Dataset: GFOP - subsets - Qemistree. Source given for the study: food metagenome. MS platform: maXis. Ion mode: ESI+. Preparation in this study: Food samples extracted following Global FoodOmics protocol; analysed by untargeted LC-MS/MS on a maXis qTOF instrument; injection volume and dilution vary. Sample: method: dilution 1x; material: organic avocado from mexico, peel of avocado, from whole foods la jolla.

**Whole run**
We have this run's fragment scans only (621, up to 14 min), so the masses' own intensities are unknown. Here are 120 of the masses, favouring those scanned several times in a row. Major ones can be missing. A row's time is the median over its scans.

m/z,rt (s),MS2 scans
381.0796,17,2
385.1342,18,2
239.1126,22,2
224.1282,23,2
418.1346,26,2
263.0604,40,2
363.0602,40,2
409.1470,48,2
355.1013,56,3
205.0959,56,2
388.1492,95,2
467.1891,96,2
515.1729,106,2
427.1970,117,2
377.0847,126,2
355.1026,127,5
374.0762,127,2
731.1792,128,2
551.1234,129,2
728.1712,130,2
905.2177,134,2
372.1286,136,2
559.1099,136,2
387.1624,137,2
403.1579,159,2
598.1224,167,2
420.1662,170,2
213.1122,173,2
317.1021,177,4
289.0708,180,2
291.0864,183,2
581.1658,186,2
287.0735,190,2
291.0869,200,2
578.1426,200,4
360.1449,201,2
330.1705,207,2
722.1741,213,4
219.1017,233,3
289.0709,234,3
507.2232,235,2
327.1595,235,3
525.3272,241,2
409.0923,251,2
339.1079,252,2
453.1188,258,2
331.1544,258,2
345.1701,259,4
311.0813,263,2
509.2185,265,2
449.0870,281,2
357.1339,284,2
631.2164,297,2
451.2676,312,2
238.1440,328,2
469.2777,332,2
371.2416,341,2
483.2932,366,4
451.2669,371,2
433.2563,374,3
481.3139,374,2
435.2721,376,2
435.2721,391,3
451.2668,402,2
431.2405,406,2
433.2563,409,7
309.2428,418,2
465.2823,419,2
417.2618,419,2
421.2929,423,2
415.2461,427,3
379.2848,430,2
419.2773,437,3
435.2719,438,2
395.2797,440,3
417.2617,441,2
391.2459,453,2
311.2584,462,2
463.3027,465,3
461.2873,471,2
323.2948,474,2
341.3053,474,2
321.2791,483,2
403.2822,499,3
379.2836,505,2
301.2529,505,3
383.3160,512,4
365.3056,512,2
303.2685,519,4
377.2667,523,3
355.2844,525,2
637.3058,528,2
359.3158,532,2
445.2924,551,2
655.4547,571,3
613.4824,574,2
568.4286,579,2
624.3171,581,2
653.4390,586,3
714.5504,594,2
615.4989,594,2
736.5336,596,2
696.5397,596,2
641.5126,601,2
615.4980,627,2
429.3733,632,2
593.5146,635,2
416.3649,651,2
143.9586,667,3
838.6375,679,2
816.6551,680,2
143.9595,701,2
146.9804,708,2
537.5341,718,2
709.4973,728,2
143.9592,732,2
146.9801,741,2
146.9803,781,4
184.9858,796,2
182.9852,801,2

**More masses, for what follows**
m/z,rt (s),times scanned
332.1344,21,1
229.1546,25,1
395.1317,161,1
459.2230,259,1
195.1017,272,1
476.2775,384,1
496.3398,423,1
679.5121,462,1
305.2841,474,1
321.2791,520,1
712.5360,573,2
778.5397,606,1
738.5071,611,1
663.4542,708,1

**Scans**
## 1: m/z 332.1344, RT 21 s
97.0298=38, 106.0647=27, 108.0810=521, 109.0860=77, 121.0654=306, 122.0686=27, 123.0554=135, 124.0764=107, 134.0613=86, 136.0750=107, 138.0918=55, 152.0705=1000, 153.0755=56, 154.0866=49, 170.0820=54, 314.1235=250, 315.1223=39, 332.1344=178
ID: Tentatively Pyridoxine + O-Hex, Cc1ncc(COC2OC(CO)C(O)C(O)C2O)c(CO)c1O or a related isomer (C14H21NO8, [M+H]+). Estimated probability 0.65. Likely class: Pyridines and derivatives.
Possible structures for C14H21NO8 [M+H]+ (probability):
  Pyridoxine + O-Hex, Cc1ncc(COC2OC(CO)C(O)C(O)C2O)c(CO)c1O (23%)
  Cc1ncc(COCC2OC(O)C(O)C(O)C2O)c(CO)c1O (6%)
  Cc1ncc(COC2(CO)OC(CO)C(O)C2O)c(CO)c1O (4%)
  not listed (67%)
Assigned peaks:
  108.0810 C7H10N+
  121.0654 C8H9O+
  124.0764 C7H10NO+
  136.0750 C8H10NO+ loss of C6H12O7
  138.0918 C8H12NO+ loss of C6H10O7
  152.0705 C8H10NO2+ loss of C6H12O6
  154.0866 C8H12NO2+ loss of C6H10O6
  170.0820 C8H12NO3+ loss of C6H10O5
  314.1235 C14H20NO7+ loss of H2O
  332.1344 C14H22NO8+ precursor

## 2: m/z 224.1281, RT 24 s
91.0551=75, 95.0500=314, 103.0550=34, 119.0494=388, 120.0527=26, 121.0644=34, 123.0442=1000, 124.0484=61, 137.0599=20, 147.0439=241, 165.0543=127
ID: Likely tyrosine betaine, C[N+](C)(C)C(Cc1ccc(O)cc1)C(=O)O (C12H18NO3, [M]+). Estimated probability 0.72.
Possible structures for C12H18NO3 [M]+ (probability):
  tyrosine betaine, C[N+](C)(C)C(Cc1ccc(O)cc1)C(=O)O (72%)
  not listed (28%)
Assigned peaks:
  91.0551 C7H7+ benzyl/tropylium
  95.0500 C6H7O+ loss of C6H11NO2
  119.0494 C8H7O+ loss of C4H11NO2
  123.0442 C7H7O2+ loss of C5H11NO
  147.0439 C9H7O2+
  165.0543 C9H9O3+ loss of C3H9N

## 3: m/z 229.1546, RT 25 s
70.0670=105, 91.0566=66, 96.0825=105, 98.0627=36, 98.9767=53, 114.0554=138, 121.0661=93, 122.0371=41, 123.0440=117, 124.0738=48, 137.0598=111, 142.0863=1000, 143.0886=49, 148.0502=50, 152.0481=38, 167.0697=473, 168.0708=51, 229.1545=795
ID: [M]+ of C11H21N2O3; best candidate, uncertain: Tmap, CC(C(=O)N1CCCC1C(=O)[O-])[N+](C)(C)C. This scan alone may not settle the call. Estimated probability 0.63.
Possible structures for C11H20N2O3 [M]+ (probability):
  Tmap, CC(C(=O)N1CCCC1C(=O)[O-])[N+](C)(C)C (63%)
  not listed (37%)
Assigned peaks:
  114.0554 C5H8NO2+ loss of C6H13NO
  123.0440 C7H7O2+
  137.0598 C8H9O2+
  142.0863 C7H12NO2+ loss of C4H9NO
  229.1545 C11H21N2O3+ precursor

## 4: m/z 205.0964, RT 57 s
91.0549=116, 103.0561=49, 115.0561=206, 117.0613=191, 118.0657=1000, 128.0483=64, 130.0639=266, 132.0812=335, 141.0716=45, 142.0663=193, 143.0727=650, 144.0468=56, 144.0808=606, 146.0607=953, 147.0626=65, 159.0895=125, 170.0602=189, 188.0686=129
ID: Likely Tryptophan, NC(Cc1c[nH]c2ccccc12)C(=O)O (C11H12N2O2, [M+H]+). Estimated probability 0.72. Likely class: Indoles and derivatives.
Possible structures for C11H12N2O2 [M+H]+ (probability):
  Tryptophan, NC(Cc1c[nH]c2ccccc12)C(=O)O (72%)
  not listed (28%)
Assigned peaks:
  91.0549 C7H7+ loss of C4H6N2O2
  118.0657 C8H8N+ loss of C3H5NO2
  132.0812 C9H10N+ loss of C2H3NO2
  142.0663 C10H8N+ loss of CH5NO2
  143.0727 C10H9N+•
  144.0808 C10H10N+ loss of CH3NO2
  146.0607 C9H8NO+ loss of C2H5NO
  170.0602 C11H8NO+ loss of H2O + NH3

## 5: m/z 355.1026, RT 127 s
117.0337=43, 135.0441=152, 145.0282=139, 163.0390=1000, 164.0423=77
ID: Chlorogenic Acid, C16H18O9, [M+H]+, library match (level 2). SMILES O=C(C=Cc1ccc(O)c(O)c1)OC1CC(O)(C(=O)O)CC(O)C1O Alternative with the same formula: Cryptochlorogenic acid (O=C(C=Cc1ccc(O)c(O)c1)OC1C(O)CC(O)(C(=O)O)CC1O).
Assigned peaks:
  117.0337 C8H5O+
  135.0441 C8H7O2+
  145.0282 C9H5O2+
  163.0390 C9H7O3+ loss of C7H12O6

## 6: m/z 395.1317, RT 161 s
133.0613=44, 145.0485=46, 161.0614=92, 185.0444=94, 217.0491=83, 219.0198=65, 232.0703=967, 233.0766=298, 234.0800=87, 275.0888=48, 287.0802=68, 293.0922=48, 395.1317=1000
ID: Tentatively Syringin, COc1cc(C=CCO)cc(OC)c1OC1OC(CO)C(O)C(O)C1O or a related isomer (C17H24O9, [M+Na]+). Estimated probability 0.60. Likely class: Organooxygen compounds. This scan alone may not settle the call.
Assigned peaks:
  185.0444 C8H9O5+
  217.0491 C12H9O4+
  232.0703 C11H13NaO4+•
  275.0888 C13H16NaO5+ loss of C4H8O4
  395.1317 C17H24NaO9+ precursor

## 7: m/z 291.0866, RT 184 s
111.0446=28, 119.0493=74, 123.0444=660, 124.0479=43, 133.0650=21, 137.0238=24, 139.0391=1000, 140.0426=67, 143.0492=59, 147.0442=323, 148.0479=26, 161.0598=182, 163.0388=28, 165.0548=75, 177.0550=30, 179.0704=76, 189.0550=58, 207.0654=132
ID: Level 2: epicatechin | C15H14O6 | [M+H]+ | Oc1cc(O)c2c(c1)OC(c1ccc(O)c(O)c1)C(O)C2 Alternative with the same formula: 3`,4,4`,5,7-Pentahydroxyflavan (Oc1cc(O)c2c(c1)OC(c1ccc(O)c(O)c1)CC2O).
Assigned peaks:
  111.0446 C6H7O2+ loss of C9H8O4
  119.0493 C8H7O+ loss of C7H8O5
  123.0444 C7H7O2+ loss of C8H8O4
  133.0650 C9H9O+ loss of C6H6O5
  137.0238 C7H5O3+ loss of C8H10O3
  139.0391 C7H7O3+ loss of C8H8O3
  143.0492 C10H7O+ loss of C5H8O5
  147.0442 C9H7O2+ loss of C6H8O4
  161.0598 C10H9O2+ loss of C5H6O4
  163.0388 C9H7O3+ loss of C6H8O3
  165.0548 C9H9O3+ loss of C6H6O3
  177.0550 C10H9O3+ loss of C5H6O3
  179.0704 C10H11O3+ loss of C5H4O3
  189.0550 C11H9O3+ loss of C4H6O3
  207.0654 C11H11O4+ loss of C4H4O2

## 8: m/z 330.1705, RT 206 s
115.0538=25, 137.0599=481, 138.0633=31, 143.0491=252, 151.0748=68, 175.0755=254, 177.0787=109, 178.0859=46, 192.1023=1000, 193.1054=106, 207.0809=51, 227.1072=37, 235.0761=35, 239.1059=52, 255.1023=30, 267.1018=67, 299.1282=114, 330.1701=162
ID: Putatively Reticuline (C19H23NO4, [M+H]+): COc1ccc(CC2c3cc(O)c(OC)cc3CCN2C)cc1O. Compound class: Organoheterocyclic compounds > Isoquinolines and derivatives.
Assigned peaks:
  115.0538 C9H7+
  137.0599 C8H9O2+ loss of C11H15NO2
  143.0491 C10H7O+ loss of C9H17NO3
  151.0748 C9H11O2+ loss of C10H13NO2
  175.0755 C11H11O2+ loss of C8H13NO2
  177.0787 C10H11NO2+•
  178.0859 C10H12NO2+ loss of C9H12O2
  192.1023 C11H14NO2+ loss of C8H10O2
  227.1072 C15H15O2+ loss of C4H9NO2
  235.0761 C16H11O2+
  255.1023 C16H15O3+ loss of C3H9NO
  267.1018 C17H15O3+
  299.1282 C18H19O4+ loss of CH5N
  330.1701 C19H24NO4+ precursor

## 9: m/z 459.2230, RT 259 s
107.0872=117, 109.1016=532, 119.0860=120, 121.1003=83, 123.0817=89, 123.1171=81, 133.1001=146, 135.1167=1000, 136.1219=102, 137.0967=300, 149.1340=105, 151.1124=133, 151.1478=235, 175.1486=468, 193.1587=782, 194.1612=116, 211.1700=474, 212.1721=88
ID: Tentatively CC1=CC(=O)CC(C)(C)C1CCC(C)OC1OC(COC(=O)CC(=O)O)C(O)C(O)C1O or a related isomer (C22H34O10, [M+H]+). Estimated probability 0.68. Likely class: Fatty Acyls.
Assigned peaks:
  109.1016 C8H13+
  119.0860 C9H11+
  123.1171 C9H15+
  135.1167 C10H15+
  137.0967 C9H13O+
  151.1124 C10H15O+
  151.1478 C11H19+
  175.1486 C13H19+
  193.1587 C13H21O+
  211.1700 C13H23O2+

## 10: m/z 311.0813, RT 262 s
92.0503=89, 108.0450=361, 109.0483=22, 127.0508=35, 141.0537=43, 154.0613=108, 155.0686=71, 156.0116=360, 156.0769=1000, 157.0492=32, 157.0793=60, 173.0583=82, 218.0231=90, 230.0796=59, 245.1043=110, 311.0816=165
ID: Likely Sulfadimethoxine, COc1cc(NS(=O)(=O)c2ccc(N)cc2)nc(OC)n1 (C12H14N4O4S, [M+H]+). Estimated probability 0.79. Likely class: Benzene and substituted derivatives.
Possible structures for C12H14N4O4S [M+H]+ (probability):
  Sulfadimethoxine, COc1cc(NS(=O)(=O)c2ccc(N)cc2)nc(OC)n1 (79%)
  sulphamoprine, COc1cc(OC)nc(NS(=O)(=O)c2ccc(N)cc2)n1 (9%)
  Sulfadoxine, COc1ncnc(NS(=O)(=O)c2ccc(N)cc2)c1OC (5%)
  not listed (7%)
Assigned peaks:
  92.0503 C6H6N+
  108.0450 C6H6NO+
  154.0613 C6H8N3O2+ loss of C6H7NO2S
  156.0116 C6H6NO2S+ loss of C6H9N3O2
  156.0769 C6H10N3O2+ loss of C6H5NO2S
  218.0231 C6H8N3O4S+ loss of C6H7N
  245.1043 C12H13N4O2+ loss of H2O2S
  311.0816 C12H15N4O4S+ precursor

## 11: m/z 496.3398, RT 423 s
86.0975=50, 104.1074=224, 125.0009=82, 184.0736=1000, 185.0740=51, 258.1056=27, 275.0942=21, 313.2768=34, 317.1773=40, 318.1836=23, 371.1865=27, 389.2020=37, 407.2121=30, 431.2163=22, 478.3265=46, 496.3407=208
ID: [M+H]+ of LPC 16:0, C24H50NO7P (rule-based lipid annotation). Branching and the place of the chain on the backbone are not determined.
Assigned peaks:
  86.0975 C5H12N+
  104.1074 C5H14NO+
  125.0009 C2H6O4P+
  184.0736 C5H15NO4P+
  496.3407 C24H51NO7P+ precursor

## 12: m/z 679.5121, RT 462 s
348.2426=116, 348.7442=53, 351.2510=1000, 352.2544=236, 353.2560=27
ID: Tentatively Avocadene 1-acetate, C=CCCCCCCCCCCCC(O)CC(O)COC(C)=O or a related isomer (C19H36O4, [2M+Na]+). This ion alone may not settle the call. Estimated probability 0.52.
Assigned peaks:
  351.2510 C19H36NaO4+

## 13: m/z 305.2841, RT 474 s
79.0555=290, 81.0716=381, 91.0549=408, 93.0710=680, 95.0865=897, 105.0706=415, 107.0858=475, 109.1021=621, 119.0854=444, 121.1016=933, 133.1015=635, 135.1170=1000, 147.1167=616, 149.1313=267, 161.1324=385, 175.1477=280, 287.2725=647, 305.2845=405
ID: A weak lead: FA 21:2, C21H38O2, [M+H-H2O]+. Estimated probability 0.58.
Assigned peaks:
  91.0549 C7H7+
  93.0710 C7H9+
  95.0865 C7H11+
  105.0706 C8H9+
  107.0858 C8H11+ loss of C13H26O
  109.1021 C8H13+ loss of C13H24O
  119.0854 C9H11+ loss of C12H26O
  121.1016 C9H13+ loss of C12H24O
  133.1015 C10H13+ loss of C11H24O
  135.1170 C10H15+ loss of C11H22O
  147.1167 C11H15+ loss of C10H22O
  161.1324 C12H17+ loss of C9H20O
  175.1477 C13H19+ loss of C8H18O
  305.2845 C21H37O+ precursor

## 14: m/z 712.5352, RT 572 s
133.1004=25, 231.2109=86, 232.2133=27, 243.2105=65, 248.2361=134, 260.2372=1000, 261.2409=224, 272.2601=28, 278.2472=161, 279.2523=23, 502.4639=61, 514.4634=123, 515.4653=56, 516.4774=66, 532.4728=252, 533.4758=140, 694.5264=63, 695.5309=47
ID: A weak lead: HexCer 34:3;O3, C40H73NO9, [M+H]+. Estimated probability 0.60.
Assigned peaks:
  231.2109 C17H27+
  243.2105 C18H27+
  260.2372 C18H30N+
  502.4639 C33H60NO2+
  514.4634 C34H60NO2+ loss of C6H14O7
  516.4774 C34H62NO2+ loss of C6H12O7
  532.4728 C34H62NO3+ loss of C6H12O6
  694.5264 C40H72NO8+ loss of H2O

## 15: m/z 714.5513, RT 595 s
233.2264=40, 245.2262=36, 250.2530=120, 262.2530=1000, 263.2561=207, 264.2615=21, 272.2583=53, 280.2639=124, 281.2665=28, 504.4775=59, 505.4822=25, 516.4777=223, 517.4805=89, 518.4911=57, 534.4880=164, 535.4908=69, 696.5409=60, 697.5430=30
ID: A weak lead: HexCer 34:2;O3, C40H75NO9, [M+H]+. Estimated probability 0.53.
Assigned peaks:
  233.2264 C17H29+
  250.2530 C17H32N+
  262.2530 C18H32N+
  272.2583 C16H34NO2+
  280.2639 C18H34NO+
  504.4775 C33H62NO2+
  516.4777 C34H62NO2+ loss of C6H14O7
  534.4880 C34H64NO3+ loss of C6H12O6
  696.5409 C40H74NO8+ loss of H2O

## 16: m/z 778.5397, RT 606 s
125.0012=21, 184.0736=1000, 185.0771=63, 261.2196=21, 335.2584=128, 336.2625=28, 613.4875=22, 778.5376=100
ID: [M+H]+ of PC 36:6, C44H76NO8P (rule-based lipid annotation).
Assigned peaks:
  184.0736 C5H15NO4P+
  335.2584 C21H35O3+
  778.5376 C44H77NO8P+ precursor

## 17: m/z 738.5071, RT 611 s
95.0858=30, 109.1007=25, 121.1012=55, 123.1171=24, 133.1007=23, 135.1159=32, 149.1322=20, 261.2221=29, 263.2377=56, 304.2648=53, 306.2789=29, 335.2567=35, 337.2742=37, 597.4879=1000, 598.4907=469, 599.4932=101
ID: Lipid: PE 36:5 (C41H72NO8P, [M+H]+). Only the total of carbons and double bonds is known.
Assigned peaks:
  121.1012 C9H13+
  263.2377 C18H31O+
  304.2648 C20H34NO+
  597.4879 C39H65O4+ loss of C2H8NO4P

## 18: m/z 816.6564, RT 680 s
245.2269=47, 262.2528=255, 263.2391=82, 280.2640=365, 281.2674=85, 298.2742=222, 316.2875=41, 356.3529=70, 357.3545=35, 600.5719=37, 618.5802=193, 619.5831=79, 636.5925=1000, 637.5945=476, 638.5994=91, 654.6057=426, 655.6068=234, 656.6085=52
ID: A weak lead: HexCer 40:1;O4, C46H89NO10, [M+H]+. Estimated probability 0.67.
Assigned peaks:
  245.2269 C18H29+
  262.2528 C18H32N+
  280.2640 C18H34NO+
  298.2742 C18H36NO2+
  356.3529 C22H46NO2+
  636.5925 C40H78NO4+ loss of C6H12O6
  654.6057 C40H80NO5+ loss of C6H10O5

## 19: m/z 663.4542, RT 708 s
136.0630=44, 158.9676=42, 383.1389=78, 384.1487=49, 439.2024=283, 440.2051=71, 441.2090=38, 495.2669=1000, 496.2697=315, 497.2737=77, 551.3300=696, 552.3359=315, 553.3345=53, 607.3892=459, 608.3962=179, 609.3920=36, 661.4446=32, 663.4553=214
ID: C42H63O4P, seen as [M+H]+. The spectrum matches Tris(2,4-di-tert-butylphenyl)phosphate, CC(C)(C)c1ccc(OP(=O)(Oc2ccc(C(C)(C)C)cc2C(C)(C)C)Oc2ccc(C(C)(C)C)cc2C(C)(C)C)c(C(C)(C)C)c1 (MSI level 2). No standard was run, so an isomer is possible. Class: Organic acids and derivatives / Organic phosphoric acids and derivatives.
Assigned peaks:
  495.2669 C30H40O4P+ loss of C12H24
  551.3300 C34H48O4P+ loss of C8H16
  663.4553 C42H64O4P+ precursor

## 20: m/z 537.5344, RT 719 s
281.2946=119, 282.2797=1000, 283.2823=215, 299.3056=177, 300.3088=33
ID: Tentatively N-[2-(hexadecanoylamino)ethyl]hexadecanamide, CCCCCCCCCCCCCCCC(=O)NCCNC(=O)CCCCCCCCCCCCCCC or a related isomer (C34H68N2O2, [M+H]+). Estimated probability 0.68. Likely class: Fatty Acyls.
Assigned peaks:
  281.2946 C18H37N2+
  282.2797 C18H36NO+
  299.3056 C18H39N2O+

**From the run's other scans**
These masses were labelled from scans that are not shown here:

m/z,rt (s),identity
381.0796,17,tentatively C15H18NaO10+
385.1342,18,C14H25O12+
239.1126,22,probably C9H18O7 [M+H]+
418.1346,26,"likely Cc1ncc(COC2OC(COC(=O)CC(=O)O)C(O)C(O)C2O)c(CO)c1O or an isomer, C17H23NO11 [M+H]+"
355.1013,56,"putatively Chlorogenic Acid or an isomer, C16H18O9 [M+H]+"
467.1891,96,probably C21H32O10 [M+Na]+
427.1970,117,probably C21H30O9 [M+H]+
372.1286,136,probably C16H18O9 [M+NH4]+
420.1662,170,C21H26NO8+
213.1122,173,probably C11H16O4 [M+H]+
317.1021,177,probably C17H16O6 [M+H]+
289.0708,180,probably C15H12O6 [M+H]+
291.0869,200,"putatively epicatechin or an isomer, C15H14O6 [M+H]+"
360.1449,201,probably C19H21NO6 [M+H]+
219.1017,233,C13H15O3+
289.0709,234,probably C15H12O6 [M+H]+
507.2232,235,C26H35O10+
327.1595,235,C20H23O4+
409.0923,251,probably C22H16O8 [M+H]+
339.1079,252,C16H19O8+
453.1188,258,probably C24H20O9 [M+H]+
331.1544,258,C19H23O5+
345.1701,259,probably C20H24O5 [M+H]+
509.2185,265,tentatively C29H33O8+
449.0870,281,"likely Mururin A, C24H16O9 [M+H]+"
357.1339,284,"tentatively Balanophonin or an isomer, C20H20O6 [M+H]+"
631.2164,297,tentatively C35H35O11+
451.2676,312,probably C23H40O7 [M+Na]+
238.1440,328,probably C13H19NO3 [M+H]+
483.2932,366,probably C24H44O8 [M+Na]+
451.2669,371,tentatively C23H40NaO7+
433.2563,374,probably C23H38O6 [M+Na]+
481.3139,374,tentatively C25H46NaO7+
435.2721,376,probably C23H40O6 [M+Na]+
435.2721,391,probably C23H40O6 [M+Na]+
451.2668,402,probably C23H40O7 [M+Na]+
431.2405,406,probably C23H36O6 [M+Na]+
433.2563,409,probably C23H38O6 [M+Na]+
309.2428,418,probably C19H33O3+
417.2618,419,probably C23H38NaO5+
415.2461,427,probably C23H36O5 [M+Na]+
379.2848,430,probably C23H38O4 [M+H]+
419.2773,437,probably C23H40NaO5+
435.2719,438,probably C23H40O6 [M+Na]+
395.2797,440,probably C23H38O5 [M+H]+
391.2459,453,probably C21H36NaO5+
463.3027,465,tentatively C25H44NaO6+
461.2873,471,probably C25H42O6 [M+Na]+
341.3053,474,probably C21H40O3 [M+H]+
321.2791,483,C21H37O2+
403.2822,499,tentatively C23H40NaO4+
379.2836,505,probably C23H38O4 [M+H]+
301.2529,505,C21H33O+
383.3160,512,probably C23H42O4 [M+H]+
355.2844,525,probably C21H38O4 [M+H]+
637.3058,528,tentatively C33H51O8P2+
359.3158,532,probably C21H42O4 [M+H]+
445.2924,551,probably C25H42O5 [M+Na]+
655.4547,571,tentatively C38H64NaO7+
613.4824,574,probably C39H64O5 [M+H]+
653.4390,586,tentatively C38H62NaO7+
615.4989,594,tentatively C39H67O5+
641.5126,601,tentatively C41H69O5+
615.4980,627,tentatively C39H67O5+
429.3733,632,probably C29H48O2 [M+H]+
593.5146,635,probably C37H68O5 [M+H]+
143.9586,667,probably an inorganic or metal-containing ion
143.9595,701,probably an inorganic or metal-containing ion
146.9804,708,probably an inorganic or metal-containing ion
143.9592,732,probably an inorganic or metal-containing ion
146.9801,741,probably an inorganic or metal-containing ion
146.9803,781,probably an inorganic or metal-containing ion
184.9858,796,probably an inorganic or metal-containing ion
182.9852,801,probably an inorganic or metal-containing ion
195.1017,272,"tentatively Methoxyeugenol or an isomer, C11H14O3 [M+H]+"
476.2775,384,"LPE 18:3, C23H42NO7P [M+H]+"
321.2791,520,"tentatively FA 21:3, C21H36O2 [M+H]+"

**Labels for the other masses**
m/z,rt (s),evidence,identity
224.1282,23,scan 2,"likely tyrosine betaine, C12H18NO3 [M]+"
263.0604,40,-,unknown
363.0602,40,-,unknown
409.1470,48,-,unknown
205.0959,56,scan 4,"likely Tryptophan, C11H12N2O2 [M+H]+"
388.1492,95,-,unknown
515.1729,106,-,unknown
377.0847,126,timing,probably [M+Na]+ of the molecule that gives 355.1026 (putatively Chlorogenic Acid or an isomer)
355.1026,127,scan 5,"putatively Chlorogenic Acid or an isomer, C16H18O9 [M+H]+"
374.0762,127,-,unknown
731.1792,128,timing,probably [2M+Na]+ of the molecule that gives 355.1026 (putatively Chlorogenic Acid or an isomer)
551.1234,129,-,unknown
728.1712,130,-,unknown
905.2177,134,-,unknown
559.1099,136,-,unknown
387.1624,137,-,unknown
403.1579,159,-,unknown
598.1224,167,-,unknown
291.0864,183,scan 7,"putatively epicatechin or an isomer, C15H14O6 [M+H]+"
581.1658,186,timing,probably [2M+H]+ of the molecule that gives 291.0864 (putatively epicatechin or an isomer)
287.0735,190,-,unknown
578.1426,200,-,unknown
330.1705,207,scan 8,"putatively Reticuline, C19H23NO4 [M+H]+"
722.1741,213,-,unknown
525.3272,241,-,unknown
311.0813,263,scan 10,"likely Sulfadimethoxine, C12H14N4O4S [M+H]+, often an added standard"
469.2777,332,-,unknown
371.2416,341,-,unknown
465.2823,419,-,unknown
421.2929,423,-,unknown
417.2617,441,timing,probably [M+Na]+ of the molecule that gives 395.2797 (C23H38O5)
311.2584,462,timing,probably [M+H-H2O]+ of the molecule that gives 679.5121 (tentatively Avocadene 1-acetate or an isomer)
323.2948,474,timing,probably [M+H]+ of the molecule that gives 305.2841 (tentatively FA 21:2)
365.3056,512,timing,probably [M+H-H2O]+ of the molecule that gives 383.3160 (C23H42O4)
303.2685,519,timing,probably [M+H-H2O]+ of the molecule that gives 321.2791 (tentatively FA 21:3)
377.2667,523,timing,probably [M+Na]+ of the molecule that gives 355.2844 (C21H38O4)
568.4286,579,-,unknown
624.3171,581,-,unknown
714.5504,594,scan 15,"tentatively HexCer 34:2;O3, C40H75NO9 [M+H]+"
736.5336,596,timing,probably [M+Na]+ of the molecule that gives 714.5504 (tentatively HexCer 34:2;O3)
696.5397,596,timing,probably [M+H-H2O]+ of the molecule that gives 714.5504 (tentatively HexCer 34:2;O3)
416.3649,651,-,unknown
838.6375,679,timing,probably [M+Na]+ of the molecule that gives 816.6551 (tentatively HexCer 40:1;O4)
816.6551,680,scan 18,"tentatively HexCer 40:1;O4, C46H89NO10 [M+H]+"
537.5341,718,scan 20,"tentatively N-[2-(hexadecanoylamino)ethyl]hexadecanamide or an isomer, C34H68N2O2 [M+H]+, usually a lab contaminant"
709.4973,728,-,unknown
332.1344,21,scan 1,"tentatively Pyridoxine + O-Hex or an isomer, C14H21NO8 [M+H]+"
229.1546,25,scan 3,"tentatively Tmap, C11H21N2O3 [M]+"
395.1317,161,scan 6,"tentatively Syringin or an isomer, C17H24O9 [M+Na]+"
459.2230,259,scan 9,"tentatively CC1=CC(=O)CC(C)(C)C1CCC(C)OC1OC(COC(=O)CC(=O)O)C(O)C(O)C1O or an isomer, C22H34O10 [M+H]+"
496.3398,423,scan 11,"LPC 16:0, C24H50NO7P [M+H]+"
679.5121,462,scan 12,"tentatively Avocadene 1-acetate or an isomer, C19H36O4 [2M+Na]+"
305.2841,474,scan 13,"tentatively FA 21:2, C21H38O2 [M+H-H2O]+"
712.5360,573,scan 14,"tentatively HexCer 34:3;O3, C40H73NO9 [M+H]+"
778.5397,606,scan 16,"PC 36:6, C44H76NO8P [M+H]+"
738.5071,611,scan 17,"PE 36:5, C41H72NO8P [M+H]+"
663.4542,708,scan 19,"putatively Tris(2,4-di-tert-butylphenyl)phosphate, C42H63O4P [M+H]+, usually a lab contaminant"

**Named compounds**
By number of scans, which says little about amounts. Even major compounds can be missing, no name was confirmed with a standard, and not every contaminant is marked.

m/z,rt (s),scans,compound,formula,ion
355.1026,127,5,putatively Chlorogenic Acid or an isomer,C16H18O9,[M+H]+
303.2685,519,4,tentatively FA 21:3,C21H36O2,probably [M+H-H2O]+
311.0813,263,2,"likely Sulfadimethoxine, often an added standard",C12H14N4O4S,[M+H]+
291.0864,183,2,putatively epicatechin or an isomer,C15H14O6,[M+H]+
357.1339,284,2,tentatively Balanophonin or an isomer,C20H20O6,[M+H]+
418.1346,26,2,likely Cc1ncc(COC2OC(COC(=O)CC(=O)O)C(O)C(O)C2O)c(CO)c1O or an isomer,C17H23NO11,[M+H]+
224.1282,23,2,likely tyrosine betaine,C12H18NO3,[M]+
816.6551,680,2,tentatively HexCer 40:1;O4,C46H89NO10,[M+H]+
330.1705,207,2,putatively Reticuline,C19H23NO4,[M+H]+
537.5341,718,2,"tentatively N-[2-(hexadecanoylamino)ethyl]hexadecanamide or an isomer, usually a lab contaminant",C34H68N2O2,[M+H]+
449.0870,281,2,likely Mururin A,C24H16O9,[M+H]+
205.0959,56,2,likely Tryptophan,C11H12N2O2,[M+H]+
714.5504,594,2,tentatively HexCer 34:2;O3,C40H75NO9,[M+H]+
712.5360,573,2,tentatively HexCer 34:3;O3,C40H73NO9,[M+H]+
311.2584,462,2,tentatively Avocadene 1-acetate or an isomer,C19H36O4,probably [M+H-H2O]+
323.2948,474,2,tentatively FA 21:2,C21H38O2,probably [M+H]+
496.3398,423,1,LPC 16:0,C24H50NO7P,[M+H]+
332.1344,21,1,tentatively Pyridoxine + O-Hex or an isomer,C14H21NO8,[M+H]+
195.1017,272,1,tentatively Methoxyeugenol or an isomer,C11H14O3,[M+H]+
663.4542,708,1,"putatively Tris(2,4-di-tert-butylphenyl)phosphate, usually a lab contaminant",C42H63O4P,[M+H]+
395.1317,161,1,tentatively Syringin or an isomer,C17H24O9,[M+Na]+
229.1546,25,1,tentatively Tmap,C11H21N2O3,[M]+
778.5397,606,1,PC 36:6,C44H76NO8P,[M+H]+
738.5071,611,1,PE 36:5,C41H72NO8P,[M+H]+
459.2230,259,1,tentatively CC1=CC(=O)CC(C)(C)C1CCC(C)OC1OC(COC(=O)CC(=O)O)C(O)C(O)C1O or an isomer,C22H34O10,[M+H]+
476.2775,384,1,LPE 18:3,C23H42NO7P,[M+H]+